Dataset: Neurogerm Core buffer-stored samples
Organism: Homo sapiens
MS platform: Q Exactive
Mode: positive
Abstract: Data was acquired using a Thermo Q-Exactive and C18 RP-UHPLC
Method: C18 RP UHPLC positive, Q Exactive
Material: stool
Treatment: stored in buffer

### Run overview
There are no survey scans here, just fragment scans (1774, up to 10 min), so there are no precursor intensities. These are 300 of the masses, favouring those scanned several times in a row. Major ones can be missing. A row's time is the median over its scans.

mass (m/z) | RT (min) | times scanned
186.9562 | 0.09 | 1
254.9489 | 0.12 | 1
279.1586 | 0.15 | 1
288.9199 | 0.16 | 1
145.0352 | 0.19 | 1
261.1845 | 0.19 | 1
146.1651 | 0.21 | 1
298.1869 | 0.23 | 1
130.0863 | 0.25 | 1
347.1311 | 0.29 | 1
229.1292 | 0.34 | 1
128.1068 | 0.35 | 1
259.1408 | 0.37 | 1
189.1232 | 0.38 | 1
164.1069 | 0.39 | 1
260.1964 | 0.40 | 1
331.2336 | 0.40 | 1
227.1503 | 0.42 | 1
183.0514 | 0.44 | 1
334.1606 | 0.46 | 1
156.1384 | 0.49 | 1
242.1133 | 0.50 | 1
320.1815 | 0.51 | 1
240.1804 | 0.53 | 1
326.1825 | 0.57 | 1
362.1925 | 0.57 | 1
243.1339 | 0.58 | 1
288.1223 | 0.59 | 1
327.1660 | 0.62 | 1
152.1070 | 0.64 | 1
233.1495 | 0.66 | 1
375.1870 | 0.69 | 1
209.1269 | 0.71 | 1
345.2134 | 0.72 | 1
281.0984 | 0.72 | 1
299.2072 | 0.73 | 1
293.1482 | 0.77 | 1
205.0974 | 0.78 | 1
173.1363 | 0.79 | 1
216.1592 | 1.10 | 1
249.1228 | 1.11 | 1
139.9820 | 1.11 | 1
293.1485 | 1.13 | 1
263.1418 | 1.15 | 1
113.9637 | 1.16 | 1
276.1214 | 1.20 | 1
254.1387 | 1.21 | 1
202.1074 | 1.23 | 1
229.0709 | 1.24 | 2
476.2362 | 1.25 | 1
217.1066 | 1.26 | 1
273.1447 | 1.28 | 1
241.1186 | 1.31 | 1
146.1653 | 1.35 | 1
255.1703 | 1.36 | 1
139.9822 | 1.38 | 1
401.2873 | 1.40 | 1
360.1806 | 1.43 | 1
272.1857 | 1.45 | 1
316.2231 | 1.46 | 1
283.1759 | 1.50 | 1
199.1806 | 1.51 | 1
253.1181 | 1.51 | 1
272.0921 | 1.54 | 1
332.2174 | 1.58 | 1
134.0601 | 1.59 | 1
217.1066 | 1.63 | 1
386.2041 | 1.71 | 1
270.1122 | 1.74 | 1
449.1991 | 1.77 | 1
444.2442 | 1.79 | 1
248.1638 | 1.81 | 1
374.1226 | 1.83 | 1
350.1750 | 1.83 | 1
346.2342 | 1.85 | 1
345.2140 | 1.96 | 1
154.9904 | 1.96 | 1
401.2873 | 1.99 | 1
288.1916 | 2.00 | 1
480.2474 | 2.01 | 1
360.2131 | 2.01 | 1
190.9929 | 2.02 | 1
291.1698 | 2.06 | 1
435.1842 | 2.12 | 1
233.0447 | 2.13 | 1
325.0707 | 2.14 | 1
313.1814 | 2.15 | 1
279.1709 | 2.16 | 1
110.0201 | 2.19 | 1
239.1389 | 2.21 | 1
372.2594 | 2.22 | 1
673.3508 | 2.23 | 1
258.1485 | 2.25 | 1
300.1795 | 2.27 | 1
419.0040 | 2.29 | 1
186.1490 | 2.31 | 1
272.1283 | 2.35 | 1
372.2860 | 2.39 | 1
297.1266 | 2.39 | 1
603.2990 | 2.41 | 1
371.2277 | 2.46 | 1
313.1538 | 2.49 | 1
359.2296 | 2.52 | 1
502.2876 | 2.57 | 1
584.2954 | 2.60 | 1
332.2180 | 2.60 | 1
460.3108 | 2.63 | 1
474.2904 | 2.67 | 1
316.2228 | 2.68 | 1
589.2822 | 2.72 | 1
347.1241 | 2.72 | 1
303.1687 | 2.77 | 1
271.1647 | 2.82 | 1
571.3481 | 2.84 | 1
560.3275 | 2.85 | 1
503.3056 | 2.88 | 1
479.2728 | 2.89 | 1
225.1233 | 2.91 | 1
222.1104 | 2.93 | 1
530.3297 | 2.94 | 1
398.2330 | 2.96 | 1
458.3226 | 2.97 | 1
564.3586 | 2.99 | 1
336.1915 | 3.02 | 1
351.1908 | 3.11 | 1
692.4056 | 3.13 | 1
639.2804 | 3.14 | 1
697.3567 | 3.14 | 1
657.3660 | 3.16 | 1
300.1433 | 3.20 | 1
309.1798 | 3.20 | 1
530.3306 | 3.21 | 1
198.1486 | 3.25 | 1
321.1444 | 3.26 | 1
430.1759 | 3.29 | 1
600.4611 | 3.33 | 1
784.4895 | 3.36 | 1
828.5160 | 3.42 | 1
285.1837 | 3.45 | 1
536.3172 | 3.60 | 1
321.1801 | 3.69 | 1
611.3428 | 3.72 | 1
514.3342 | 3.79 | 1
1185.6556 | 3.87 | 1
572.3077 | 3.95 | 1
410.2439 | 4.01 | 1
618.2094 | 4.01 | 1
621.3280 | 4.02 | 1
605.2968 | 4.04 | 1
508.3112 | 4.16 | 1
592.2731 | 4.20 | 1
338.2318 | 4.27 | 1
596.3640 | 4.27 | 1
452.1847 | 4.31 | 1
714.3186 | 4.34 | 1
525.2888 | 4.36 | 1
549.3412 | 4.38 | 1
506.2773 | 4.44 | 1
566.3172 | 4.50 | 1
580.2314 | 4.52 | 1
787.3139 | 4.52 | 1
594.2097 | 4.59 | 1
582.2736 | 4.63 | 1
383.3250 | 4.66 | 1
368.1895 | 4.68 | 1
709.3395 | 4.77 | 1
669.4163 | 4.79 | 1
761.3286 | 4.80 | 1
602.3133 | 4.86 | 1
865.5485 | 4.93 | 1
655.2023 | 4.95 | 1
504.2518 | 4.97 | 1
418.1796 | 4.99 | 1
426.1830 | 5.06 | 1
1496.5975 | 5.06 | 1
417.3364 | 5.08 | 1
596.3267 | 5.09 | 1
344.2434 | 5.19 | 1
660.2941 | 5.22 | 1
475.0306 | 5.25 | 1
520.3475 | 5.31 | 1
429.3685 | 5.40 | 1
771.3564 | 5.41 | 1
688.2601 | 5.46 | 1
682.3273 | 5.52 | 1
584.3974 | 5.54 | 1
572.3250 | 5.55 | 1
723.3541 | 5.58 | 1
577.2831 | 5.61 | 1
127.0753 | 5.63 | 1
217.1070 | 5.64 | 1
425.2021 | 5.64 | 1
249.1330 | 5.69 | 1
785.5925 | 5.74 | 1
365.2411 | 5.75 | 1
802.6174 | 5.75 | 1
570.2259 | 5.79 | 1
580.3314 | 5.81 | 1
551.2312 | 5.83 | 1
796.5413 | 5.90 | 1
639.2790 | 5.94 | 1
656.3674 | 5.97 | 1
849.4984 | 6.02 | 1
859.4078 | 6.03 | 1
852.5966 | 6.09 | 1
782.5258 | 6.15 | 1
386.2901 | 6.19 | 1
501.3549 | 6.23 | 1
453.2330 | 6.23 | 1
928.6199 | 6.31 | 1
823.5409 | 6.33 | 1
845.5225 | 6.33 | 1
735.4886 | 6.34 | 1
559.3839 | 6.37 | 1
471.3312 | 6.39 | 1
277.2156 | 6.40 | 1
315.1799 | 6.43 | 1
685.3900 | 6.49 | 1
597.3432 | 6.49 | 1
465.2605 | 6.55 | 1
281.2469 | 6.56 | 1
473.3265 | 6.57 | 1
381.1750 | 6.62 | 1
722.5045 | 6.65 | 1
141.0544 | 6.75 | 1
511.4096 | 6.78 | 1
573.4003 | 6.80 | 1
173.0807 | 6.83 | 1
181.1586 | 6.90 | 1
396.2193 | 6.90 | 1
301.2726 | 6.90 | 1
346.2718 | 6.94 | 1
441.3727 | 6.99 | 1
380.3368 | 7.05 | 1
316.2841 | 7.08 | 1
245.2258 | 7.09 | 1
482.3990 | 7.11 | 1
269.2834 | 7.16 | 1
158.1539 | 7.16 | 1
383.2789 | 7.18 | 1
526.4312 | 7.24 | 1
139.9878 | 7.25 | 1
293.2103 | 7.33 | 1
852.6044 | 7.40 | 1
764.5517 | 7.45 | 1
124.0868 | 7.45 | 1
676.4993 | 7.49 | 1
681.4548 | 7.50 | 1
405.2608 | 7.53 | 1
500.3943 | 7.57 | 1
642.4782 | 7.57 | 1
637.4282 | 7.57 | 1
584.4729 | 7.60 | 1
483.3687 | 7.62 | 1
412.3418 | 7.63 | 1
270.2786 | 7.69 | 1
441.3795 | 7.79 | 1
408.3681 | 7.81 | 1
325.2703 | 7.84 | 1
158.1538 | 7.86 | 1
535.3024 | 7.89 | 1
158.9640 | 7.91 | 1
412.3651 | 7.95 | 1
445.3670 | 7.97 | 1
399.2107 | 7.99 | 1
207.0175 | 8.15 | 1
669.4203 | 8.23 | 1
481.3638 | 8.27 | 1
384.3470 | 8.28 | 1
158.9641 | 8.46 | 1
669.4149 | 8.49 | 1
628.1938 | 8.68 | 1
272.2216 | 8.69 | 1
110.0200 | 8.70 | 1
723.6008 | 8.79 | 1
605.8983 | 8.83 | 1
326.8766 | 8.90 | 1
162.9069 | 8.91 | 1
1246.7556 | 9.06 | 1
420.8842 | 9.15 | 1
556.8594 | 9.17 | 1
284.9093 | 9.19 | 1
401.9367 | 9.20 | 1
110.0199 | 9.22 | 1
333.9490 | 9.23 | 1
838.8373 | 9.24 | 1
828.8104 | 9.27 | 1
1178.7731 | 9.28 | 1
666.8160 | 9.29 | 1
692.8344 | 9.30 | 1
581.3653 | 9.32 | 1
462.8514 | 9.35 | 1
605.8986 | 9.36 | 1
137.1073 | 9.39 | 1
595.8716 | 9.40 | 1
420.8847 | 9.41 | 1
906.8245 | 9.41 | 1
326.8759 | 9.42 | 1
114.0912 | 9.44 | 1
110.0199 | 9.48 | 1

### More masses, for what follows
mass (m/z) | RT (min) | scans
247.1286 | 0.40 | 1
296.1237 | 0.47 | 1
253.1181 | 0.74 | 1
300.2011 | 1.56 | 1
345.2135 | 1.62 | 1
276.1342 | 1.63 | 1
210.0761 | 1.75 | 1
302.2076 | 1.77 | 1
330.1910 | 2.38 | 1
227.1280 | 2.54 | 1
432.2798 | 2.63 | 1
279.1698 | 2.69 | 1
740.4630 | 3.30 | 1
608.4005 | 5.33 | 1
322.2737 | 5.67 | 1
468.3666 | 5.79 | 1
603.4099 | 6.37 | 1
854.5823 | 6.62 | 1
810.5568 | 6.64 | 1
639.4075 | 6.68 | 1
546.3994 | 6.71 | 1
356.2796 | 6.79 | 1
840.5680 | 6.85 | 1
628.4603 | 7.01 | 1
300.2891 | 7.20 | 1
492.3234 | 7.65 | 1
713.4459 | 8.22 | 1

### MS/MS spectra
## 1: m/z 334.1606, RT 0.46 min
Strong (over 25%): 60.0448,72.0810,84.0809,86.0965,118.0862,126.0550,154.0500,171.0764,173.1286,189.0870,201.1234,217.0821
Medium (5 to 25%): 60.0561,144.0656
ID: Tentatively Ser-Glu-Val, CC(C)C(NC(=O)C(CCC(=O)O)NC(=O)C(N)CO)C(=O)O or a related isomer (C13H23N3O7, [M+H]+). Confidence 0.50.
Fragment ions: m/z 217.0821 C8H13N2O5+ (C5H11NO2 lost); m/z 201.1234 C9H17N2O3+ (C4H7NO4 lost); m/z 189.0870 C7H13N2O4+ (C6H11NO3 lost); m/z 173.1286 C8H17N2O2+ (C5H7NO5 lost); m/z 171.0764 C7H11N2O3+ (C6H13NO4 lost); m/z 154.0500 C7H8NO3+ (C6H16N2O4 lost); m/z 144.0656 C6H10NO3+ (C7H14N2O4 lost); m/z 126.0550 C6H8NO2+; m/z 118.0862 C5H12NO2+; m/z 86.0965 C5H12N+; m/z 84.0809 C5H10N+; m/z 72.0810 C4H10N+; m/z 60.0448 C2H6NO+
Possible structures for C13H23N3O7 [M+H]+ (probability): Ser-Glu-Val, CC(C)C(NC(=O)C(CCC(=O)O)NC(=O)C(N)CO)C(=O)O: 0.23; Asp-Thr-Val, CC(C)C(NC(=O)C(NC(=O)C(N)CC(=O)O)C(C)O)C(=O)O: 0.04; something else: 0.73

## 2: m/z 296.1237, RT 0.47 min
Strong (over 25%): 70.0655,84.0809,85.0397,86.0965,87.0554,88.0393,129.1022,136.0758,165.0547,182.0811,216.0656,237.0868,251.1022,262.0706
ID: Tentatively Asparaginyl-Tyrosine, NC(=O)CC(N)C(=O)NC(Cc1ccc(O)cc1)C(=O)O or a related isomer (C13H17N3O5, [M+H]+). Confidence 0.59.
Fragment ions: m/z 251.1022 C12H15N2O4+ (CH3NO lost); m/z 237.0868 C11H13N2O4+ (C2H5NO lost); m/z 216.0656 C12H10NO3+; m/z 182.0811 C9H12NO3+ (C4H6N2O2 lost); m/z 165.0547 C9H9O3+ (C4H9N3O2 lost); m/z 136.0758 C8H10NO+ (C5H8N2O4 lost); m/z 129.1022 C6H13N2O+ (C7H5NO4 lost); m/z 88.0393 C3H6NO2+; m/z 87.0554 C3H7N2O+; m/z 86.0965 C5H12N+; m/z 85.0397 C3H5N2O+; m/z 84.0809 C5H10N+; m/z 70.0655 C4H8N+

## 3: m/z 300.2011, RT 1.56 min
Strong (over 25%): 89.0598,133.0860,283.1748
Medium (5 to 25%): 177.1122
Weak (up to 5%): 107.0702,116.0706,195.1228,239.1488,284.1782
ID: Hexaethylene glycol, OCCOCCOCCOCCOCCOCCO; C12H26O7, [M+NH4]+. No standard was run. Confidence 0.94. Class: Organooxygen compounds.
Fragment ions: m/z 283.1748 C12H27O7+ (NH3 lost); m/z 133.0860 C6H13O3+; m/z 89.0598 C4H9O2+
Possible structures for C12H26O7 [M+NH4]+ (probability): Hexaethylene glycol, OCCOCCOCCOCCOCCOCCO: 0.94; something else: 0.06

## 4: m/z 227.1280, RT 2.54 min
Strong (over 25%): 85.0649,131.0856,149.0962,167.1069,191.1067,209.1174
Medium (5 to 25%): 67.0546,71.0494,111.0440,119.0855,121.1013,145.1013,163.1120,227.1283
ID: Level 3: C12H18O4 | [M+H]+ | 12-hydroxyjasmonic acid or isomer | O=C(O)CC1CCC(=O)C1CC=CCCO.
Fragment ions: m/z 227.1283 C12H19O4+ (precursor); m/z 209.1174 C12H17O3+ (H2O lost); m/z 191.1067 C12H15O2+ (2 H2O lost); m/z 167.1069 C10H15O2+ (C2H4O2 lost); m/z 163.1120 C11H15O+ (CH2O2 + H2O lost); m/z 149.0962 C10H13O+ (C2H6O3 lost); m/z 145.1013 C11H13+; m/z 131.0856 C10H11+; m/z 119.0855 C9H11+ (C3H8O4 lost); m/z 111.0440 C6H7O2+ (C6H12O2 lost); m/z 85.0649 C5H9O+ (C7H10O3 lost); m/z 71.0494 C4H7O+ (C8H12O3 lost); m/z 67.0546 C5H7+ (C7H12O4 lost)

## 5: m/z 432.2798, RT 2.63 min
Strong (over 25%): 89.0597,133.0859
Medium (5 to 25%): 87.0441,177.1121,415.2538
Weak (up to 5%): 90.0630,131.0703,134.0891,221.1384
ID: [M+NH4]+ of C18H38O10, probably Nonaethylene glycol, OCCOCCOCCOCCOCCOCCOCCOCCOCCO. Confidence 0.88.
Fragment ions: m/z 415.2538 C18H39O10+ (NH3 lost); m/z 177.1121 C8H17O4+; m/z 133.0859 C6H13O3+; m/z 89.0597 C4H9O2+; m/z 87.0441 C4H7O2+
Possible structures for C18H38O10 [M+NH4]+ (probability): Nonaethylene glycol, OCCOCCOCCOCCOCCOCCOCCOCCOCCO: 0.88; something else: 0.12

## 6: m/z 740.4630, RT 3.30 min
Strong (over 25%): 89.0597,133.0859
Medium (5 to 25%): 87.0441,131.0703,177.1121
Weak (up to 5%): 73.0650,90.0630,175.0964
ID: [M+NH4]+ of C32H66O17, probably HO-PEG16-OH, OCCOCCOCCOCCOCCOCCOCCOCCOCCOCCOCCOCCOCCOCCOCCOCCO. Confidence 0.84. Class: Organooxygen compounds.
Fragment ions: m/z 177.1121 C8H17O4+; m/z 133.0859 C6H13O3+; m/z 131.0703 C6H11O3+; m/z 89.0597 C4H9O2+; m/z 87.0441 C4H7O2+
Possible structures for C32H66O17 [M+NH4]+ (probability): HO-PEG16-OH, OCCOCCOCCOCCOCCOCCOCCOCCOCCOCCOCCOCCOCCOCCOCCOCCO: 0.84; something else: 0.16

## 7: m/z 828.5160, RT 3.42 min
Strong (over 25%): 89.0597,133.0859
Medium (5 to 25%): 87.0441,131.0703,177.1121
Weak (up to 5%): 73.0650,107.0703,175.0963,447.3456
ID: [M+NH4]+ of C36H74O19, probably OCCOCCOCCOCCOCCOCCOCCOCCOCCOCCOCCOCCOCCOCCOCCOCCOCCOCCO. Confidence 0.70. Class: Organooxygen compounds.
Fragment ions: m/z 177.1121 C8H17O4+; m/z 133.0859 C6H13O3+; m/z 131.0703 C6H11O3+; m/z 89.0597 C4H9O2+; m/z 87.0441 C4H7O2+
Possible structures for C36H74O19 [M+NH4]+ (probability): OCCOCCOCCOCCOCCOCCOCCOCCOCCOCCOCCOCCOCCOCCOCCOCCOCCOCCO: 0.70; something else: 0.30

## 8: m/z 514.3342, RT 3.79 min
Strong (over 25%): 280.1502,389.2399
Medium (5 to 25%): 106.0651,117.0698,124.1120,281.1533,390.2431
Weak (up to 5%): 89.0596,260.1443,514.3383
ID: C29H41F2N5O, seen as [M+H]+. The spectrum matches Maraviroc, Cc1nnc(C(C)C)n1C1CC2CCC(C1)N2CCC(NC(=O)C1CCC(F)(F)CC1)c1ccccc1 (MSI level 2). Regioisomers cannot be ruled out by MS2.
Fragment ions: m/z 514.3383 C29H42F2N5O+ (precursor); m/z 124.1120 C8H14N+; m/z 117.0698 C9H9+; m/z 106.0651 C7H8N+

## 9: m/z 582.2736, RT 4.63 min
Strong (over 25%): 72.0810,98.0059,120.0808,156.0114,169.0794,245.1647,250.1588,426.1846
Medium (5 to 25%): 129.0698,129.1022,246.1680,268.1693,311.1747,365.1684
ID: Tentatively CNC(=O)NC(C(=O)NC(Cc1ccccc1)CC(O)C(Cc1ccccc1)NC(=O)OCc1cncs1)C(C)C (C30H39N5O5S, [M+H]+). Confidence 0.58. Class: Carboxylic acids and derivatives.
Fragment ions: m/z 426.1846 C23H28N3O3S+ (C7H12N2O2 lost); m/z 365.1684 C22H25N2OS+; m/z 245.1647 C15H21N2O+; m/z 169.0794 C8H13N2S+; m/z 156.0114 C6H6NO2S+; m/z 129.1022 C6H13N2O+; m/z 129.0698 C10H9+; m/z 120.0808 C8H10N+; m/z 98.0059 C4H4NS+; m/z 72.0810 C4H10N+
Possible structures for C30H39N5O5S [M+H]+ (probability): CNC(=O)NC(C(=O)NC(Cc1ccccc1)CC(O)C(Cc1ccccc1)NC(=O)OCc1cncs1)C(C)C: 0.58; something else: 0.42

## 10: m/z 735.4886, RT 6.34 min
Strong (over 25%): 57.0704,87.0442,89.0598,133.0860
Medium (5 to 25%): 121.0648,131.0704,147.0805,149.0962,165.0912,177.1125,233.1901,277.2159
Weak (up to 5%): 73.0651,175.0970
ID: Tentatively CC(C)(C)CC(C)(C)c1ccc(OCCOCCOCCOCCOCCOCCOCCOCCOCCOCCOCCOCCO)cc1 (C38H70O13, [M+H]+). Confidence 0.53.
Fragment ions: m/z 277.2159 C18H29O2+; m/z 233.1901 C16H25O+; m/z 177.1125 C8H17O4+; m/z 175.0970 C8H15O4+; m/z 165.0912 C10H13O2+; m/z 149.0962 C10H13O+; m/z 147.0805 C10H11O+; m/z 133.0860 C6H13O3+; m/z 131.0704 C6H11O3+; m/z 121.0648 C8H9O+; m/z 89.0598 C4H9O2+; m/z 87.0442 C4H7O2+; m/z 57.0704 C4H9+
Possible structures for C38H70O13 [M+H]+ (probability): CC(C)(C)CC(C)(C)c1ccc(OCCOCCOCCOCCOCCOCCOCCOCCOCCOCCOCCOCCO)cc1: 0.53; CCCCCCCCc1ccc(OCCOCCOCCOCCOCCOCCOCCOCCOCCOCCOCCOCCO)cc1: 0.06; something else: 0.41

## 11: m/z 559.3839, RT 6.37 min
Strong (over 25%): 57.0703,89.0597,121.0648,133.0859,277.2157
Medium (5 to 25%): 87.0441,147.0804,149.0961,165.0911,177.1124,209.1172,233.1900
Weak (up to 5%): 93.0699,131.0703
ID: [M+H]+ of C30H54O9, probably Anapoe-X-114, CC(C)(C)CC(C)(C)c1ccc(OCCOCCOCCOCCOCCOCCOCCOCCO)cc1. Confidence 0.70.
Fragment ions: m/z 277.2157 C18H29O2+; m/z 233.1900 C16H25O+; m/z 209.1172 C12H17O3+; m/z 177.1124 C8H17O4+; m/z 165.0911 C10H13O2+; m/z 149.0961 C10H13O+; m/z 147.0804 C10H11O+; m/z 133.0859 C6H13O3+; m/z 121.0648 C8H9O+; m/z 89.0597 C4H9O2+; m/z 87.0441 C4H7O2+; m/z 57.0703 C4H9+
Possible structures for C30H54O9 [M+H]+ (probability): Anapoe-X-114, CC(C)(C)CC(C)(C)c1ccc(OCCOCCOCCOCCOCCOCCOCCOCCO)cc1: 0.70; something else: 0.30

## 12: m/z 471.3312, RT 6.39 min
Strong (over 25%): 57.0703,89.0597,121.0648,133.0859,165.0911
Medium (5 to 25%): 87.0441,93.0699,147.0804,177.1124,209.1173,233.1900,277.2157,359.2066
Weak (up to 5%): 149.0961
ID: Tentatively CC(C)(C)CC(C)(C)c1ccc(OCCOCCOCCOCCOCCOCCO)cc1 (C26H46O7, [M+H]+). Confidence 0.69.
Fragment ions: m/z 359.2066 C18H31O7+ (C8H16 lost); m/z 277.2157 C18H29O2+ (C8H18O5 lost); m/z 233.1900 C16H25O+; m/z 209.1173 C12H17O3+; m/z 165.0911 C10H13O2+; m/z 147.0804 C10H11O+; m/z 121.0648 C8H9O+; m/z 93.0699 C7H9+; m/z 87.0441 C4H7O2+; m/z 57.0703 C4H9+
Possible structures for C26H46O7 [M+H]+ (probability): CC(C)(C)CC(C)(C)c1ccc(OCCOCCOCCOCCOCCOCCO)cc1: 0.69; something else: 0.31

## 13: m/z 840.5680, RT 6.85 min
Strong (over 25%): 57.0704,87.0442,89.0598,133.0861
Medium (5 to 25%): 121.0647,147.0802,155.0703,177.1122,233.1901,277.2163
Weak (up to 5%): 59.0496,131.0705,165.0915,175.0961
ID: Tentatively Triton X-100.14, CC(C)(C)CC(C)(C)c1ccc(OCCOCCOCCOCCOCCOCCOCCOCCOCCOCCOCCOCCOCCOCCO)cc1 or a related isomer (C42H78O15, [M+NH4]+). Confidence 0.53.
Fragment ions: m/z 277.2163 C18H29O2+; m/z 233.1901 C16H25O+; m/z 177.1122 C8H17O4+; m/z 165.0915 C10H13O2+; m/z 155.0703 C8H11O3+; m/z 147.0802 C10H11O+; m/z 133.0861 C6H13O3+; m/z 131.0705 C6H11O3+; m/z 121.0647 C8H9O+; m/z 89.0598 C4H9O2+; m/z 87.0442 C4H7O2+; m/z 59.0496 C3H7O+; m/z 57.0704 C4H9+
Possible structures for C42H78O15 [M+NH4]+ (probability): Triton X-100.14, CC(C)(C)CC(C)(C)c1ccc(OCCOCCOCCOCCOCCOCCOCCOCCOCCOCCOCCOCCOCCOCCO)cc1: 0.44; CCCCCCCCc1ccc(OCCOCCOCCOCCOCCOCCOCCOCCOCCOCCOCCOCCOCCOCCO)cc1: 0.03; something else: 0.53

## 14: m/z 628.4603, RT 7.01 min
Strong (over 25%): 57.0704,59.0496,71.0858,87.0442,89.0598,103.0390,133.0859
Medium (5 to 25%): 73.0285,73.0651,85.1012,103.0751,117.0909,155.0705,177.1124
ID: Tentatively CCCCCCCCCCCCCOCCOCCOCCOCCOCCOCCOCCOCCOCC(=O)O or a related isomer (C31H62O11, [M+NH4]+). Confidence 0.57.
Fragment ions: m/z 177.1124 C8H17O4+; m/z 155.0705 C8H11O3+; m/z 133.0859 C6H13O3+; m/z 117.0909 C6H13O2+; m/z 103.0751 C5H11O2+; m/z 103.0390 C4H7O3+; m/z 89.0598 C4H9O2+; m/z 87.0442 C4H7O2+; m/z 85.1012 C6H13+; m/z 73.0651 C4H9O+; m/z 73.0285 C3H5O2+; m/z 71.0858 C5H11+; m/z 59.0496 C3H7O+; m/z 57.0704 C4H9+

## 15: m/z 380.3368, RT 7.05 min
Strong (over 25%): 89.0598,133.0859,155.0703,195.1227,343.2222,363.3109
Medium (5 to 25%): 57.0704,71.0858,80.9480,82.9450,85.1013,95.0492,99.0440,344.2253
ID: Tentatively 3,6,9,12-Tetraoxatetracosan-1-ol, CCCCCCCCCCCCOCCOCCOCCOCCO or a related isomer (C20H42O5, [M+NH4]+). Confidence 0.56. Class: Organooxygen compounds.
Fragment ions: m/z 363.3109 C20H43O5+ (NH3 lost); m/z 195.1227 C8H19O5+ (C12H27N lost); m/z 99.0440 C5H7O2+; m/z 95.0492 C6H7O+; m/z 85.1013 C6H13+; m/z 71.0858 C5H11+; m/z 57.0704 C4H9+

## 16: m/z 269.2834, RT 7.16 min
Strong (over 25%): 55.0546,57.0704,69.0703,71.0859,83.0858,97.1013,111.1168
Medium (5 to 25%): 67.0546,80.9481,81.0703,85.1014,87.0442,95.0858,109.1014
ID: Tentatively the lipid FOH 18:1 (C18H36O, [M+H]+). Confidence 0.57.
Fragment ions: m/z 111.1168 C8H15+ (C10H22O lost); m/z 109.1014 C8H13+; m/z 97.1013 C7H13+ (C11H24O lost); m/z 95.0858 C7H11+; m/z 85.1014 C6H13+ (C12H24O lost); m/z 83.0858 C6H11+ (C12H26O lost); m/z 81.0703 C6H9+; m/z 71.0859 C5H11+ (C13H26O lost); m/z 69.0703 C5H9+; m/z 67.0546 C5H7+; m/z 57.0704 C4H9+; m/z 55.0546 C4H7+

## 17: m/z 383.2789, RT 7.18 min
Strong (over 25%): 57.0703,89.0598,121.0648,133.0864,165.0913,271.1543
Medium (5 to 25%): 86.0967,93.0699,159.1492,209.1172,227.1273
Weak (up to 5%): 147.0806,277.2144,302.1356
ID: [M+H]+ of C22H38O5, probably Triton X-45(n=4), CC(C)(C)CC(C)(C)c1ccc(OCCOCCOCCOCCO)cc1. Confidence 0.76.
Fragment ions: m/z 271.1543 C14H23O5+ (C8H16 lost); m/z 227.1273 C12H19O4+ (C10H20O lost); m/z 209.1172 C12H17O3+ (C10H22O2 lost); m/z 165.0913 C10H13O2+; m/z 147.0806 C10H11O+; m/z 121.0648 C8H9O+; m/z 93.0699 C7H9+; m/z 57.0703 C4H9+
Possible structures for C22H38O5 [M+H]+ (probability): Triton X-45(n=4), CC(C)(C)CC(C)(C)c1ccc(OCCOCCOCCOCCO)cc1: 0.76; something else: 0.24

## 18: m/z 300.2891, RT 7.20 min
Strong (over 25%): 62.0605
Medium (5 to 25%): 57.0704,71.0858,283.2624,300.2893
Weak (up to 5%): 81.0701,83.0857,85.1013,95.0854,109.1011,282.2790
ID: Neutral formula C18H37NO2 ([M+H]+); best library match Palmitoylethanolamide, SMILES CCCCCCCCCCCCCCCC(=O)NCCO. Branching and double-bond position are not determined by this spectrum.
Fragment ions: m/z 300.2893 C18H38NO2+ (precursor); m/z 283.2624 C18H35O2+ (NH3 lost); m/z 282.2790 C18H36NO+ (H2O lost); m/z 109.1011 C8H13+; m/z 95.0854 C7H11+; m/z 85.1013 C6H13+; m/z 83.0857 C6H11+; m/z 81.0701 C6H9+; m/z 71.0858 C5H11+; m/z 62.0605 C2H8NO+; m/z 57.0704 C4H9+

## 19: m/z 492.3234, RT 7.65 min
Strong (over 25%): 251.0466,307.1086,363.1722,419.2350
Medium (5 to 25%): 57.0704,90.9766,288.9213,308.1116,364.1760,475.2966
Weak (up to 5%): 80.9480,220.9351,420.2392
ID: Tentatively bis(2,4-ditert-butylphenyl) hydrogen phosphate, CC(C)(C)c1ccc(OP(=O)(O)Oc2ccc(C(C)(C)C)cc2C(C)(C)C)c(C(C)(C)C)c1 (C28H43O4P, [M+NH4]+). Confidence 0.64. Class: Organic phosphoric acids and derivatives.
Fragment ions: m/z 475.2966 C28H44O4P+ (NH3 lost); m/z 419.2350 C24H36O4P+ (C4H11N lost); m/z 363.1722 C20H28O4P+ (C8H19N lost); m/z 307.1086 C16H20O4P+ (C12H27N lost); m/z 251.0466 C12H12O4P+; m/z 57.0704 C4H9+
Possible structures for C28H43O4P [M+NH4]+ (probability): bis(2,4-ditert-butylphenyl) hydrogen phosphate, CC(C)(C)c1ccc(OP(=O)(O)Oc2ccc(C(C)(C)C)cc2C(C)(C)C)c(C(C)(C)C)c1: 0.64; bis(2,6-ditert-butylphenyl) hydrogen phosphate, CC(C)(C)c1cccc(C(C)(C)C)c1OP(=O)(O)Oc1c(C(C)(C)C)cccc1C(C)(C)C: 0.04; bis(3,5-ditert-butylphenyl) hydrogen phosphate, CC(C)(C)c1cc(OP(=O)(O)Oc2cc(C(C)(C)C)cc(C(C)(C)C)c2)cc(C(C)(C)C)c1: 0.03; something else: 0.29

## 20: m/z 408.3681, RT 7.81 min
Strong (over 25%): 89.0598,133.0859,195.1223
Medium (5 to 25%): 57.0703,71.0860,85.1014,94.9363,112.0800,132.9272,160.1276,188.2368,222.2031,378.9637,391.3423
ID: Tentatively 2-[2-[2-(2-tetradecoxyethoxy)ethoxy]ethoxy]ethanol, CCCCCCCCCCCCCCOCCOCCOCCOCCO or a related isomer (C22H46O5, [M+NH4]+). Confidence 0.66.
Fragment ions: m/z 391.3423 C22H47O5+ (NH3 lost); m/z 195.1223 C8H19O5+; m/z 85.1014 C6H13+; m/z 71.0860 C5H11+; m/z 57.0703 C4H9+

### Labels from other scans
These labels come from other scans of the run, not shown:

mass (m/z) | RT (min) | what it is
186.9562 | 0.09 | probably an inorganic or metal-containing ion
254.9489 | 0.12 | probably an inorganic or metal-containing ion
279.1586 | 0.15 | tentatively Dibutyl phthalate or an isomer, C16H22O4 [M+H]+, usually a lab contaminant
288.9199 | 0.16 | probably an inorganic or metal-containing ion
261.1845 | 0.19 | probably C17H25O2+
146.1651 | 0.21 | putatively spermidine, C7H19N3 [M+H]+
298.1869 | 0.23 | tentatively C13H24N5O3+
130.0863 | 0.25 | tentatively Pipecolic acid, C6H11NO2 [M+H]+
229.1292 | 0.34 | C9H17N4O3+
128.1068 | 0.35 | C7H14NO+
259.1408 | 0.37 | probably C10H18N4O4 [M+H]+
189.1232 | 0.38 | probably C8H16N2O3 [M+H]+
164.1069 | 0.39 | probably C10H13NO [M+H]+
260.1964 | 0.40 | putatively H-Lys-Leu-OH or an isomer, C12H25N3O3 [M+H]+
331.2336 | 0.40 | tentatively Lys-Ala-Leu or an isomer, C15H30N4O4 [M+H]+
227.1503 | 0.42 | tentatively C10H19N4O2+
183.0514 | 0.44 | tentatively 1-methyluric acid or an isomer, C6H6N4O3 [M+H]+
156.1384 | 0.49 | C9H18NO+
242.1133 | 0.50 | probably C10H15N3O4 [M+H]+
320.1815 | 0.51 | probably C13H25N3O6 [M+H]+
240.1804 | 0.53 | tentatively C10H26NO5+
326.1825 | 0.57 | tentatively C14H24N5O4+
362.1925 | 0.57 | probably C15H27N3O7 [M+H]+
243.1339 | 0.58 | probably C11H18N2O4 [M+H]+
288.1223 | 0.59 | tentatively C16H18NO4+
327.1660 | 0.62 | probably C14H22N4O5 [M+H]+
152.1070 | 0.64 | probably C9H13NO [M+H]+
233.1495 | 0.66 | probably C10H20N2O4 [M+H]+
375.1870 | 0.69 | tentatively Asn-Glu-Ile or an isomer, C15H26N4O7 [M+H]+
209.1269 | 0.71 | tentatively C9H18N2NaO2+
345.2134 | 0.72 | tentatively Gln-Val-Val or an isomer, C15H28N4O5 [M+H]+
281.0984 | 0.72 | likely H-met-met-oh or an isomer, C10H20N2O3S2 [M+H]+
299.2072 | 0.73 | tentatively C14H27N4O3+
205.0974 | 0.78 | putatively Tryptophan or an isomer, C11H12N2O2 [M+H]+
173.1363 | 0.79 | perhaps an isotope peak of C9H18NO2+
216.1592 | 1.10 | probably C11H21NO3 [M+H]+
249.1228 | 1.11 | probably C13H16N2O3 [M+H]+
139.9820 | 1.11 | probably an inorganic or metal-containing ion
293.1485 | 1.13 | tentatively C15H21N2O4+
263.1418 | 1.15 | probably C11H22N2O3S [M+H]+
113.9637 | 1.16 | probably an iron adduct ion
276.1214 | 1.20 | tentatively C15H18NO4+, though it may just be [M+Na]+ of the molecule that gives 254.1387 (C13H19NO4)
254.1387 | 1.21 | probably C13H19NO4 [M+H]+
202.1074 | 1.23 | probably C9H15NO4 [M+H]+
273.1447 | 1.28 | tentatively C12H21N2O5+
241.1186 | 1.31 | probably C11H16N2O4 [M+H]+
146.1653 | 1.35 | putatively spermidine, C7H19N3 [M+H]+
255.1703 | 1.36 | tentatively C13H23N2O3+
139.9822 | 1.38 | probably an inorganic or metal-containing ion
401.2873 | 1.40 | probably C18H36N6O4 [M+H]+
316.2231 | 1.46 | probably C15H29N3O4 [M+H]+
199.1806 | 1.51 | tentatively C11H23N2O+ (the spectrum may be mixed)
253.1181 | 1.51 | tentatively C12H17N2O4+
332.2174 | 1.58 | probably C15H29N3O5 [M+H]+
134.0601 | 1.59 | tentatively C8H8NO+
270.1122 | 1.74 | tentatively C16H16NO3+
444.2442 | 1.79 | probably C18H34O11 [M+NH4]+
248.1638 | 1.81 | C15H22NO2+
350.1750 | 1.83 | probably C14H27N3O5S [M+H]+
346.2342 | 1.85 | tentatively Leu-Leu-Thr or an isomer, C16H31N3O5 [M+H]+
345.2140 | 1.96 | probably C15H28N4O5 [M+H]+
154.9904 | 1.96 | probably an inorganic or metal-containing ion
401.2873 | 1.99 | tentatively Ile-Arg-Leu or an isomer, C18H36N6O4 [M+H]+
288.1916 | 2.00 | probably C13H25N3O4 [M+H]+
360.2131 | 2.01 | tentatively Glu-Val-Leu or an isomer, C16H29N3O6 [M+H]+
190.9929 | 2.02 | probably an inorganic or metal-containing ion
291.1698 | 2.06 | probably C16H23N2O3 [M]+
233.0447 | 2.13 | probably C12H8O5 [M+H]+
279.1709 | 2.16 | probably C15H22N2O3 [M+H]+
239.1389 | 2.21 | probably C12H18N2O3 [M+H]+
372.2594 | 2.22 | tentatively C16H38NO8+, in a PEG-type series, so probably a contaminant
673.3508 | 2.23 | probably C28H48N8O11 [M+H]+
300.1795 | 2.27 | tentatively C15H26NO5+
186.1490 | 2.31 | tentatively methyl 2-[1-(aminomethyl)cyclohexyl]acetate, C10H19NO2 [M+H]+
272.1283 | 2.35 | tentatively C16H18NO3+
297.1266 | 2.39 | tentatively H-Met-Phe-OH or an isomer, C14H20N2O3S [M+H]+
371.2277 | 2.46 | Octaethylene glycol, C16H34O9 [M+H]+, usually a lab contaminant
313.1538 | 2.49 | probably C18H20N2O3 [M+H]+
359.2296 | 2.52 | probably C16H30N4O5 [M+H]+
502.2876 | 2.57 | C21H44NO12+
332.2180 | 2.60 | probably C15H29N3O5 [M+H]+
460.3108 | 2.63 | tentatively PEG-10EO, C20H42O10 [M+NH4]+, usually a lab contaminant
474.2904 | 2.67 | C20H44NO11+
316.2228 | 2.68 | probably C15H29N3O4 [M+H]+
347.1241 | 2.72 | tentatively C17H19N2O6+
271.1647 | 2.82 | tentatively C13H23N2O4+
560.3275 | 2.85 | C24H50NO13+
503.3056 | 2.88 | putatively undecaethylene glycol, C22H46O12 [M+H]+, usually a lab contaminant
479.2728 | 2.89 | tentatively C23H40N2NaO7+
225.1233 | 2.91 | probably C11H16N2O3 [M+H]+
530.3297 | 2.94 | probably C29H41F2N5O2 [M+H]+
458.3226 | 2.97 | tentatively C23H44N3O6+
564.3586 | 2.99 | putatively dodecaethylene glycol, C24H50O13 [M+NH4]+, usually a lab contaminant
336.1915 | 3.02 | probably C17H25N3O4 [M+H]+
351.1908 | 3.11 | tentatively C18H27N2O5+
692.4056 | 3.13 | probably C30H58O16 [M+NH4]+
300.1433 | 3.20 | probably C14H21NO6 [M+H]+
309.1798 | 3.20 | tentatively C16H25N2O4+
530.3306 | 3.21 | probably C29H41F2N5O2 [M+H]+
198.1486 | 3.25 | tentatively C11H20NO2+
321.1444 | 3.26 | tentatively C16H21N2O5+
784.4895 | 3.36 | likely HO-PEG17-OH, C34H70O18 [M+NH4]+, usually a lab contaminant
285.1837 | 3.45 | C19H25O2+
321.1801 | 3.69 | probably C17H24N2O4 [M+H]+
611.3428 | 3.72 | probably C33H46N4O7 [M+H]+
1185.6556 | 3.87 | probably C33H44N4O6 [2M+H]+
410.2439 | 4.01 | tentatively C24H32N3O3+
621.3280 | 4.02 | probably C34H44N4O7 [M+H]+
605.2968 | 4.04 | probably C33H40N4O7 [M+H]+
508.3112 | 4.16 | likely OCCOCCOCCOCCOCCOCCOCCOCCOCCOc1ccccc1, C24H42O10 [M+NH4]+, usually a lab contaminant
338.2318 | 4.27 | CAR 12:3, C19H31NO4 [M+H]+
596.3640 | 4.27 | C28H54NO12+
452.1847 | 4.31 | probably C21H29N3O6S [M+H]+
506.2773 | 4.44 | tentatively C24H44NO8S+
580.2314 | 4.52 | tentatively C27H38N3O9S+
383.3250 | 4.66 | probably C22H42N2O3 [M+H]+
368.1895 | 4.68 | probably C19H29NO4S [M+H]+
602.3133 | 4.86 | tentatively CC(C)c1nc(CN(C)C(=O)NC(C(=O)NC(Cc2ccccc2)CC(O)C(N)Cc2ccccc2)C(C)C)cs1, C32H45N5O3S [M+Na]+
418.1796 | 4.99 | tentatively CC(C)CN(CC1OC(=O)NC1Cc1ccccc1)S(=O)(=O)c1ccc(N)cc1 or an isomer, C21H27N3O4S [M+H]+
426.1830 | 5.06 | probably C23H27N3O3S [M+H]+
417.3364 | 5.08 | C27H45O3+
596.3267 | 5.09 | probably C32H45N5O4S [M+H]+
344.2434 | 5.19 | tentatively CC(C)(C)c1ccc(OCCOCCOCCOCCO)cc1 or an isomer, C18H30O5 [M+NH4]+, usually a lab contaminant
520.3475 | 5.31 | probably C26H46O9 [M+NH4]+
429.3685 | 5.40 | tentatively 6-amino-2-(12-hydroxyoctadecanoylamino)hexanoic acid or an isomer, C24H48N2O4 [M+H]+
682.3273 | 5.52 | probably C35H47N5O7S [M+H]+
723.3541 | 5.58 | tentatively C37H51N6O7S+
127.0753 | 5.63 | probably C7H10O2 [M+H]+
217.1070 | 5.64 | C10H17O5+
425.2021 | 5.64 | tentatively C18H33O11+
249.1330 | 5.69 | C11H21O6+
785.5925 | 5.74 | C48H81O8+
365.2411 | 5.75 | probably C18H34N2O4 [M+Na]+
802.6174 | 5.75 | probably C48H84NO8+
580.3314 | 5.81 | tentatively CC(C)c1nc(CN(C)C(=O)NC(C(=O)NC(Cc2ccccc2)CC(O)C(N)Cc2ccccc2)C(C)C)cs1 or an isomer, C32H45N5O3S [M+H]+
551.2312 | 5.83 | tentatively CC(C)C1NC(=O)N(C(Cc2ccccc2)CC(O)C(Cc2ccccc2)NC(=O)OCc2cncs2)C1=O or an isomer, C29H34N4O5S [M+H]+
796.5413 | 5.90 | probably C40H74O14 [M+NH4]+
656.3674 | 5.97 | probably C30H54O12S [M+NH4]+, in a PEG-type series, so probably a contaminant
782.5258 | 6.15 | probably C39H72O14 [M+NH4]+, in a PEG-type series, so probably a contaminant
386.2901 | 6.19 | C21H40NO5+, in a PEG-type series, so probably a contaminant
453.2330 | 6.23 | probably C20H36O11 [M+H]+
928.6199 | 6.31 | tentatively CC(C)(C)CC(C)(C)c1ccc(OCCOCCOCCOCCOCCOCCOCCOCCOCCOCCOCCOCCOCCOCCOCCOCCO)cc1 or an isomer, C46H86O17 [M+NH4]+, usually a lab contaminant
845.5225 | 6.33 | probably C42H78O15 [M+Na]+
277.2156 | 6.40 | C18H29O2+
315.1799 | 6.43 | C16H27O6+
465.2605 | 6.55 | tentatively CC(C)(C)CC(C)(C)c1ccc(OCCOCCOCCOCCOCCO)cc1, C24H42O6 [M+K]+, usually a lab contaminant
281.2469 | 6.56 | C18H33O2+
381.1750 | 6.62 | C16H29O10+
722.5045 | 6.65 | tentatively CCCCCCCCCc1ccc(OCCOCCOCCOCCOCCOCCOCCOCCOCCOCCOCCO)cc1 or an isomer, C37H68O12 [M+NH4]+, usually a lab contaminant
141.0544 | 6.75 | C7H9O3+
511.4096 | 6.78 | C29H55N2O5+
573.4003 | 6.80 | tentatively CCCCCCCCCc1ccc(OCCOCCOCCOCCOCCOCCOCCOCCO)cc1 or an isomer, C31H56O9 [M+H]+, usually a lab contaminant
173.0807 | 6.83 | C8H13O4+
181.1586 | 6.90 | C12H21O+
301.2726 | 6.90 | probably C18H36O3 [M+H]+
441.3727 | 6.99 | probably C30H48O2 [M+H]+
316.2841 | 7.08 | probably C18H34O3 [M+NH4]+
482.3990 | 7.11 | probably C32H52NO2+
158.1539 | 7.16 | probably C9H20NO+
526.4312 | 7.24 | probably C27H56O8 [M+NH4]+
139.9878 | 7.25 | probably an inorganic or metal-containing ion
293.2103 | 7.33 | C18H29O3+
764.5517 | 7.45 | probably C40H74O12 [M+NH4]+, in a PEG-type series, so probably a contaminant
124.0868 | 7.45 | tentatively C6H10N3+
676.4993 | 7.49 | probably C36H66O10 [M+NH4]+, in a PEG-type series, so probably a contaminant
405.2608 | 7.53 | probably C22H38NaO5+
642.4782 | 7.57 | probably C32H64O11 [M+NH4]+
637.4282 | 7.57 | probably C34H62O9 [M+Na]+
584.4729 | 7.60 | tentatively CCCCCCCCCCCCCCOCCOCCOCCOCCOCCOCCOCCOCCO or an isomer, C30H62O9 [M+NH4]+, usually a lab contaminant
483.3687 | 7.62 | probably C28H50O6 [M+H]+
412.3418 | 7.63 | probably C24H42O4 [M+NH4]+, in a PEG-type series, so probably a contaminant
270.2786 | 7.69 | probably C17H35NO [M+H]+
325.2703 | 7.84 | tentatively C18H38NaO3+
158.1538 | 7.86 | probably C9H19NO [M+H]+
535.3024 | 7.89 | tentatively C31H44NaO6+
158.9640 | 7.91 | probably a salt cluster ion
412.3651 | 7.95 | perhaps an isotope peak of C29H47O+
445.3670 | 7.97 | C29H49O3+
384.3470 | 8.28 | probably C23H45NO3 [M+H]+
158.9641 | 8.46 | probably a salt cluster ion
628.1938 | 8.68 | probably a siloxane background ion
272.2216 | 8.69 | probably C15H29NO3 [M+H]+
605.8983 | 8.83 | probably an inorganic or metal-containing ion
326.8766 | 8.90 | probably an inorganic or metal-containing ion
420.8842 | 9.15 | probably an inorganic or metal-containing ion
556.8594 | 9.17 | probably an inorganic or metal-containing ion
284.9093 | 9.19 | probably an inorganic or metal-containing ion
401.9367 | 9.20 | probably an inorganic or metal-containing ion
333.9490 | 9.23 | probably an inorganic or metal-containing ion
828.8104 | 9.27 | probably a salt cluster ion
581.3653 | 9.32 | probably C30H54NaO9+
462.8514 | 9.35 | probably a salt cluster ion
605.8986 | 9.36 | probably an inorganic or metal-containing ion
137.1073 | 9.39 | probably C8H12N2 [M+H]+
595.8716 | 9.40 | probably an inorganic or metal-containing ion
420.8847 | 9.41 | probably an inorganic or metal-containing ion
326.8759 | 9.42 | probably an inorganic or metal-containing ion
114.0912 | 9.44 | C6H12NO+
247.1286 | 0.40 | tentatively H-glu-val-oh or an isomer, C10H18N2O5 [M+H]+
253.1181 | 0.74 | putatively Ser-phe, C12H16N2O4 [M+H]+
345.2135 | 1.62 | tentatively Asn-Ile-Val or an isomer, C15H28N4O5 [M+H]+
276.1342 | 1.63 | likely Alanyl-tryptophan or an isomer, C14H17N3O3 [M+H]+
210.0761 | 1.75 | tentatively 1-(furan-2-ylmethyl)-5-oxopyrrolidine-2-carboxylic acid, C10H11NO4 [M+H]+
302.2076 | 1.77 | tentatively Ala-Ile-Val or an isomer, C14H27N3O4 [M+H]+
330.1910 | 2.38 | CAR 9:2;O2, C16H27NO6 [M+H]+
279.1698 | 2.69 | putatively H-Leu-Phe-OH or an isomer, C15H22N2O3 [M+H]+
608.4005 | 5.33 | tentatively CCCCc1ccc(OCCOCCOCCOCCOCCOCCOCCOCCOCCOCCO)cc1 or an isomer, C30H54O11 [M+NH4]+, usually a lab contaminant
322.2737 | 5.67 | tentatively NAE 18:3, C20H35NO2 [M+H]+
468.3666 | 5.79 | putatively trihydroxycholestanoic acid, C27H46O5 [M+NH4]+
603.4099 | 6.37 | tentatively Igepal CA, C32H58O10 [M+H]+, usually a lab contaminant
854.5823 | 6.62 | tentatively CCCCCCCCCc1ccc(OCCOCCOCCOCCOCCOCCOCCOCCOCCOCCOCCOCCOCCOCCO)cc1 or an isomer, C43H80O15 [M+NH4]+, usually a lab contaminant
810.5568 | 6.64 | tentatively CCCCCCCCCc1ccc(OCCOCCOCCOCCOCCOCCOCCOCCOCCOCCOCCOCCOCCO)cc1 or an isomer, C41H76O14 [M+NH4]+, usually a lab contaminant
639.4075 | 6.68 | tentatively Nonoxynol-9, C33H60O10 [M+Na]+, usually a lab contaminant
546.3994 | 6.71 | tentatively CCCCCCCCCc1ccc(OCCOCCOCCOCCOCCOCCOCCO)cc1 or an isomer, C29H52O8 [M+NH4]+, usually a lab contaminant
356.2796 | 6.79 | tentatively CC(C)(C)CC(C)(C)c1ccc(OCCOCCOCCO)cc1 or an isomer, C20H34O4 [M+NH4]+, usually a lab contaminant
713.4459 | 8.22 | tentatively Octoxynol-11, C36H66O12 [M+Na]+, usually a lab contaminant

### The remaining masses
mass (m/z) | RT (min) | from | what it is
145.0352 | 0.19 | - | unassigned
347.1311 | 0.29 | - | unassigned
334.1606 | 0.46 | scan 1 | tentatively Ser-Glu-Val or an isomer, C13H23N3O7 [M+H]+
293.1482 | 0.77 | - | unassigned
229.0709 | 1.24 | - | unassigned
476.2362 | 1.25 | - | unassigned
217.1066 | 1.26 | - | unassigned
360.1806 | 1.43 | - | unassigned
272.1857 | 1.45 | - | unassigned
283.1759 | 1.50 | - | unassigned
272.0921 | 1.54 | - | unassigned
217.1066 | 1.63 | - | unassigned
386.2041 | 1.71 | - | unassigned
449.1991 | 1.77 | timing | probably [M+Na]+ of the molecule that gives 444.2442 (C18H34O11)
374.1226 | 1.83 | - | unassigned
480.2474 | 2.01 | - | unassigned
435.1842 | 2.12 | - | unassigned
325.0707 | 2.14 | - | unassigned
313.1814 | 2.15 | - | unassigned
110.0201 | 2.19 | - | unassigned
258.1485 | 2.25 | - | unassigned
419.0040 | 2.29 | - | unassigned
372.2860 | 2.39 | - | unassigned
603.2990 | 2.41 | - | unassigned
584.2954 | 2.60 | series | probably an ethoxylated polymer, in a series with steps of C2H4O
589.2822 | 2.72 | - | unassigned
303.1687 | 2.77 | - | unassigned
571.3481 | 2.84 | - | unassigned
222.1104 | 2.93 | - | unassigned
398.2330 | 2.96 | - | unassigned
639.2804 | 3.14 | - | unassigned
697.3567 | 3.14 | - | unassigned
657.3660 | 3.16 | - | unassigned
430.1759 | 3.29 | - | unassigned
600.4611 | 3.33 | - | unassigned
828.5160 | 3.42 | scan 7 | likely OCCOCCOCCOCCOCCOCCOCCOCCOCCOCCOCCOCCOCCOCCOCCOCCOCCOCCO, C36H74O19 [M+NH4]+, usually a lab contaminant
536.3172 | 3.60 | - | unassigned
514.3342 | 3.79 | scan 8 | putatively Maraviroc, C29H41F2N5O [M+H]+
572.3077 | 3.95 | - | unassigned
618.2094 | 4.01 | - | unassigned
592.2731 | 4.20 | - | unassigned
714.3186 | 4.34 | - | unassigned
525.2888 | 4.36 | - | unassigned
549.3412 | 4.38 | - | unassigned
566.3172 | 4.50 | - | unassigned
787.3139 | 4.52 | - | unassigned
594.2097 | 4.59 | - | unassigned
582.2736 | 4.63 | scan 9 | tentatively CNC(=O)NC(C(=O)NC(Cc1ccccc1)CC(O)C(Cc1ccccc1)NC(=O)OCc1cncs1)C(C)C, C30H39N5O5S [M+H]+
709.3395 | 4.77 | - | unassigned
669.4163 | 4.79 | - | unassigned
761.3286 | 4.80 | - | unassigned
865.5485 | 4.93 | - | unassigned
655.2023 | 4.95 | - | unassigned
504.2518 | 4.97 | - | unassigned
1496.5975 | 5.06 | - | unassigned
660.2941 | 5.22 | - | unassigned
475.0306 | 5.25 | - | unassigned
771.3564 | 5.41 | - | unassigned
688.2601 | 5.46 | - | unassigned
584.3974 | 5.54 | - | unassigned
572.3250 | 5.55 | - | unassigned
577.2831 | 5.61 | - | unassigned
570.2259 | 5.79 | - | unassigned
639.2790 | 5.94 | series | probably an ethoxylated polymer, in a series with steps of C2H4O
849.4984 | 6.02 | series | probably an ethoxylated polymer, in a series with steps of C2H4O
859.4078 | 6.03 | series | probably an ethoxylated polymer, in a series with steps of C2H4O
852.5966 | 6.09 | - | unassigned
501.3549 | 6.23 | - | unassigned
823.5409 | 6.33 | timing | probably [M+H]+ of the molecule that gives 845.5225 (C42H78O15)
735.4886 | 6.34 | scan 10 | tentatively CC(C)(C)CC(C)(C)c1ccc(OCCOCCOCCOCCOCCOCCOCCOCCOCCOCCOCCOCCO)cc1, C38H70O13 [M+H]+, usually a lab contaminant
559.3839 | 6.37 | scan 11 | likely Anapoe-X-114, C30H54O9 [M+H]+, usually a lab contaminant
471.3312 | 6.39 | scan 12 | tentatively CC(C)(C)CC(C)(C)c1ccc(OCCOCCOCCOCCOCCOCCO)cc1, C26H46O7 [M+H]+, usually a lab contaminant
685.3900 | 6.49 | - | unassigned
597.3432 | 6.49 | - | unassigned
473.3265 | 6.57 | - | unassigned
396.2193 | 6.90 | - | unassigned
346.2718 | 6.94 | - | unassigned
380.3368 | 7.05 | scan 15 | tentatively 3,6,9,12-Tetraoxatetracosan-1-ol or an isomer, C20H42O5 [M+NH4]+, usually a lab contaminant
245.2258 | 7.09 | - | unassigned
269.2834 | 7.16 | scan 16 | tentatively FOH 18:1, C18H36O [M+H]+
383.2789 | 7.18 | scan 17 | likely Triton X-45(n=4), C22H38O5 [M+H]+, usually a lab contaminant
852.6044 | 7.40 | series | probably an ethoxylated polymer, in a series with steps of C2H4O
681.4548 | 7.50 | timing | probably [M+Na]+ of the molecule that gives 676.4993 (C36H66O10), in a PEG-type series, so probably a contaminant
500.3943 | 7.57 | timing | probably [M+NH4]+ of the molecule that gives 483.3687 (C28H50O6)
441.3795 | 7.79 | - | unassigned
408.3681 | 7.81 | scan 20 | tentatively 2-[2-[2-(2-tetradecoxyethoxy)ethoxy]ethoxy]ethanol or an isomer, C22H46O5 [M+NH4]+, usually a lab contaminant
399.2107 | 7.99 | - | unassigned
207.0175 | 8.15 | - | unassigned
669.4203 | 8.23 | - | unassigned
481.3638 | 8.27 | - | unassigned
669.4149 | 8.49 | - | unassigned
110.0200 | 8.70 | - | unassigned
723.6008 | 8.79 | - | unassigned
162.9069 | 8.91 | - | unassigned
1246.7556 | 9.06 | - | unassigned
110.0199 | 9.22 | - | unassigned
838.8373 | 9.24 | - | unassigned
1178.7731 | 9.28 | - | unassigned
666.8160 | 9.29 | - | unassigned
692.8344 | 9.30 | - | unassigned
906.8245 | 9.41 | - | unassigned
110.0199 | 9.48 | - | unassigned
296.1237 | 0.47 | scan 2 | tentatively Asparaginyl-Tyrosine or an isomer, C13H17N3O5 [M+H]+
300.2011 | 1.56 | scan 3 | Hexaethylene glycol, C12H26O7 [M+NH4]+, usually a lab contaminant
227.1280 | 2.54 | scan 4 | tentatively 12-hydroxyjasmonic acid or an isomer, C12H18O4 [M+H]+
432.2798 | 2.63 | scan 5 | likely Nonaethylene glycol, C18H38O10 [M+NH4]+, usually a lab contaminant
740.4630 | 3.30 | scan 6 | likely HO-PEG16-OH, C32H66O17 [M+NH4]+, usually a lab contaminant
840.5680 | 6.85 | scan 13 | tentatively Triton X-100.14 or an isomer, C42H78O15 [M+NH4]+, usually a lab contaminant
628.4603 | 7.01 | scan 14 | tentatively CCCCCCCCCCCCCOCCOCCOCCOCCOCCOCCOCCOCCOCC(=O)O or an isomer, C31H62O11 [M+NH4]+, usually a lab contaminant
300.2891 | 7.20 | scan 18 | putatively Palmitoylethanolamide or an isomer, C18H37NO2 [M+H]+
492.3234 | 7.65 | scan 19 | tentatively bis(2,4-ditert-butylphenyl) hydrogen phosphate, C28H43O4P [M+NH4]+, usually a lab contaminant

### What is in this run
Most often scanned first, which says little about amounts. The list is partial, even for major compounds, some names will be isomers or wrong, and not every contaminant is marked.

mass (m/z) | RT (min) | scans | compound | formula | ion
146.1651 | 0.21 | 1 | putatively spermidine | C7H19N3 | [M+H]+
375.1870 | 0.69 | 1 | tentatively Asn-Glu-Ile or an isomer | C15H26N4O7 | [M+H]+
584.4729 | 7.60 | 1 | tentatively CCCCCCCCCCCCCCOCCOCCOCCOCCOCCOCCOCCOCCO or an isomer, usually a lab contaminant | C30H62O9 | [M+NH4]+
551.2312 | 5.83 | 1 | tentatively CC(C)C1NC(=O)N(C(Cc2ccccc2)CC(O)C(Cc2ccccc2)NC(=O)OCc2cncs2)C1=O or an isomer | C29H34N4O5S | [M+H]+
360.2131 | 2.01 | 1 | tentatively Glu-Val-Leu or an isomer | C16H29N3O6 | [M+H]+
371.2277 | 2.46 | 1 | Octaethylene glycol, usually a lab contaminant | C16H34O9 | [M+H]+
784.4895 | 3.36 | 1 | likely HO-PEG17-OH, usually a lab contaminant | C34H70O18 | [M+NH4]+
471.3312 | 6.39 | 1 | tentatively CC(C)(C)CC(C)(C)c1ccc(OCCOCCOCCOCCOCCOCCO)cc1, usually a lab contaminant | C26H46O7 | [M+H]+
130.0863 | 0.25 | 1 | tentatively Pipecolic acid | C6H11NO2 | [M+H]+
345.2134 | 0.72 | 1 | tentatively Gln-Val-Val or an isomer | C15H28N4O5 | [M+H]+
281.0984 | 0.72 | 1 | likely H-met-met-oh or an isomer | C10H20N2O3S2 | [M+H]+
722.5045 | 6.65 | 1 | tentatively CCCCCCCCCc1ccc(OCCOCCOCCOCCOCCOCCOCCOCCOCCOCCOCCO)cc1 or an isomer, usually a lab contaminant | C37H68O12 | [M+NH4]+
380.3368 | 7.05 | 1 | tentatively 3,6,9,12-Tetraoxatetracosan-1-ol or an isomer, usually a lab contaminant | C20H42O5 | [M+NH4]+
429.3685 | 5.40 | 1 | tentatively 6-amino-2-(12-hydroxyoctadecanoylamino)hexanoic acid or an isomer | C24H48N2O4 | [M+H]+
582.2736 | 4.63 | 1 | tentatively CNC(=O)NC(C(=O)NC(Cc1ccccc1)CC(O)C(Cc1ccccc1)NC(=O)OCc1cncs1)C(C)C | C30H39N5O5S | [M+H]+
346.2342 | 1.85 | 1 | tentatively Leu-Leu-Thr or an isomer | C16H31N3O5 | [M+H]+
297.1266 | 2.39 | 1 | tentatively H-Met-Phe-OH or an isomer | C14H20N2O3S | [M+H]+
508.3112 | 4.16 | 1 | likely OCCOCCOCCOCCOCCOCCOCCOCCOCCOc1ccccc1, usually a lab contaminant | C24H42O10 | [M+NH4]+
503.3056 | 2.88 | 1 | putatively undecaethylene glycol, usually a lab contaminant | C22H46O12 | [M+H]+
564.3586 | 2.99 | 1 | putatively dodecaethylene glycol, usually a lab contaminant | C24H50O13 | [M+NH4]+
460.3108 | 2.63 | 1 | tentatively PEG-10EO, usually a lab contaminant | C20H42O10 | [M+NH4]+
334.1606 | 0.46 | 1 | tentatively Ser-Glu-Val or an isomer | C13H23N3O7 | [M+H]+
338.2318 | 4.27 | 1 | CAR 12:3 | C19H31NO4 | [M+H]+
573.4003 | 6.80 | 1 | tentatively CCCCCCCCCc1ccc(OCCOCCOCCOCCOCCOCCOCCOCCO)cc1 or an isomer, usually a lab contaminant | C31H56O9 | [M+H]+
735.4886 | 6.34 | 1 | tentatively CC(C)(C)CC(C)(C)c1ccc(OCCOCCOCCOCCOCCOCCOCCOCCOCCOCCOCCOCCO)cc1, usually a lab contaminant | C38H70O13 | [M+H]+
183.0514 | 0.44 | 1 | tentatively 1-methyluric acid or an isomer | C6H6N4O3 | [M+H]+
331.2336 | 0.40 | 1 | tentatively Lys-Ala-Leu or an isomer | C15H30N4O4 | [M+H]+
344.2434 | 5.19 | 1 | tentatively CC(C)(C)c1ccc(OCCOCCOCCOCCO)cc1 or an isomer, usually a lab contaminant | C18H30O5 | [M+NH4]+
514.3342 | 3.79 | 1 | putatively Maraviroc | C29H41F2N5O | [M+H]+
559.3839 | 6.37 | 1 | likely Anapoe-X-114, usually a lab contaminant | C30H54O9 | [M+H]+
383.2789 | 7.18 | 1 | likely Triton X-45(n=4), usually a lab contaminant | C22H38O5 | [M+H]+
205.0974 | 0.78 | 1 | putatively Tryptophan or an isomer | C11H12N2O2 | [M+H]+
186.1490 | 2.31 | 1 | tentatively methyl 2-[1-(aminomethyl)cyclohexyl]acetate | C10H19NO2 | [M+H]+
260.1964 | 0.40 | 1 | putatively H-Lys-Leu-OH or an isomer | C12H25N3O3 | [M+H]+
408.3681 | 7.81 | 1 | tentatively 2-[2-[2-(2-tetradecoxyethoxy)ethoxy]ethoxy]ethanol or an isomer, usually a lab contaminant | C22H46O5 | [M+NH4]+
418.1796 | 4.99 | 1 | tentatively CC(C)CN(CC1OC(=O)NC1Cc1ccccc1)S(=O)(=O)c1ccc(N)cc1 or an isomer | C21H27N3O4S | [M+H]+
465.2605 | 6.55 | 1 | tentatively CC(C)(C)CC(C)(C)c1ccc(OCCOCCOCCOCCOCCO)cc1, usually a lab contaminant | C24H42O6 | [M+K]+
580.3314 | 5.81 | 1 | tentatively CC(C)c1nc(CN(C)C(=O)NC(C(=O)NC(Cc2ccccc2)CC(O)C(N)Cc2ccccc2)C(C)C)cs1 or an isomer | C32H45N5O3S | [M+H]+
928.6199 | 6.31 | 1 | tentatively CC(C)(C)CC(C)(C)c1ccc(OCCOCCOCCOCCOCCOCCOCCOCCOCCOCCOCCOCCOCCOCCOCCOCCO)cc1 or an isomer, usually a lab contaminant | C46H86O17 | [M+NH4]+
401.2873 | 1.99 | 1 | tentatively Ile-Arg-Leu or an isomer | C18H36N6O4 | [M+H]+
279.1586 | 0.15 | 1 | tentatively Dibutyl phthalate or an isomer, usually a lab contaminant | C16H22O4 | [M+H]+
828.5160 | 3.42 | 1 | likely OCCOCCOCCOCCOCCOCCOCCOCCOCCOCCOCCOCCOCCOCCOCCOCCOCCOCCO, usually a lab contaminant | C36H74O19 | [M+NH4]+
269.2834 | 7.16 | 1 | tentatively FOH 18:1 | C18H36O | [M+H]+
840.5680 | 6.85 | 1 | tentatively Triton X-100.14 or an isomer, usually a lab contaminant | C42H78O15 | [M+NH4]+
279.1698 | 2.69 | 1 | putatively H-Leu-Phe-OH or an isomer | C15H22N2O3 | [M+H]+
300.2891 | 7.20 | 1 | putatively Palmitoylethanolamide or an isomer | C18H37NO2 | [M+H]+
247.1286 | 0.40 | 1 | tentatively H-glu-val-oh or an isomer | C10H18N2O5 | [M+H]+
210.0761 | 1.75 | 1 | tentatively 1-(furan-2-ylmethyl)-5-oxopyrrolidine-2-carboxylic acid | C10H11NO4 | [M+H]+
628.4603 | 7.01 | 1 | tentatively CCCCCCCCCCCCCOCCOCCOCCOCCOCCOCCOCCOCCOCC(=O)O or an isomer, usually a lab contaminant | C31H62O11 | [M+NH4]+
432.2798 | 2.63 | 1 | likely Nonaethylene glycol, usually a lab contaminant | C18H38O10 | [M+NH4]+
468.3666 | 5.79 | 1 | putatively trihydroxycholestanoic acid | C27H46O5 | [M+NH4]+
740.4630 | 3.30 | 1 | likely HO-PEG16-OH, usually a lab contaminant | C32H66O17 | [M+NH4]+
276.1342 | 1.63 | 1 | likely Alanyl-tryptophan or an isomer | C14H17N3O3 | [M+H]+
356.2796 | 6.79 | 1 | tentatively CC(C)(C)CC(C)(C)c1ccc(OCCOCCOCCO)cc1 or an isomer, usually a lab contaminant | C20H34O4 | [M+NH4]+
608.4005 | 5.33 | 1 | tentatively CCCCc1ccc(OCCOCCOCCOCCOCCOCCOCCOCCOCCOCCO)cc1 or an isomer, usually a lab contaminant | C30H54O11 | [M+NH4]+
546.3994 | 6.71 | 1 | tentatively CCCCCCCCCc1ccc(OCCOCCOCCOCCOCCOCCOCCO)cc1 or an isomer, usually a lab contaminant | C29H52O8 | [M+NH4]+
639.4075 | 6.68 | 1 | tentatively Nonoxynol-9, usually a lab contaminant | C33H60O10 | [M+Na]+
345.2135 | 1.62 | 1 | tentatively Asn-Ile-Val or an isomer | C15H28N4O5 | [M+H]+
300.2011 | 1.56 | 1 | Hexaethylene glycol, usually a lab contaminant | C12H26O7 | [M+NH4]+
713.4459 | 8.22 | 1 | tentatively Octoxynol-11, usually a lab contaminant | C36H66O12 | [M+Na]+
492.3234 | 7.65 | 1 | tentatively bis(2,4-ditert-butylphenyl) hydrogen phosphate, usually a lab contaminant | C28H43O4P | [M+NH4]+
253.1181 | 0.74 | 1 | putatively Ser-phe | C12H16N2O4 | [M+H]+
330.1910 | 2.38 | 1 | CAR 9:2;O2 | C16H27NO6 | [M+H]+
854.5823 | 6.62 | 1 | tentatively CCCCCCCCCc1ccc(OCCOCCOCCOCCOCCOCCOCCOCCOCCOCCOCCOCCOCCOCCO)cc1 or an isomer, usually a lab contaminant | C43H80O15 | [M+NH4]+
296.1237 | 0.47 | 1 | tentatively Asparaginyl-Tyrosine or an isomer | C13H17N3O5 | [M+H]+
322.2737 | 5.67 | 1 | tentatively NAE 18:3 | C20H35NO2 | [M+H]+
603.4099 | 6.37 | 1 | tentatively Igepal CA, usually a lab contaminant | C32H58O10 | [M+H]+
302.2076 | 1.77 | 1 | tentatively Ala-Ile-Val or an isomer | C14H27N3O4 | [M+H]+
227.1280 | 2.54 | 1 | tentatively 12-hydroxyjasmonic acid or an isomer | C12H18O4 | [M+H]+
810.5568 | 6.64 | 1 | tentatively CCCCCCCCCc1ccc(OCCOCCOCCOCCOCCOCCOCCOCCOCCOCCOCCOCCOCCO)cc1 or an isomer, usually a lab contaminant | C41H76O14 | [M+NH4]+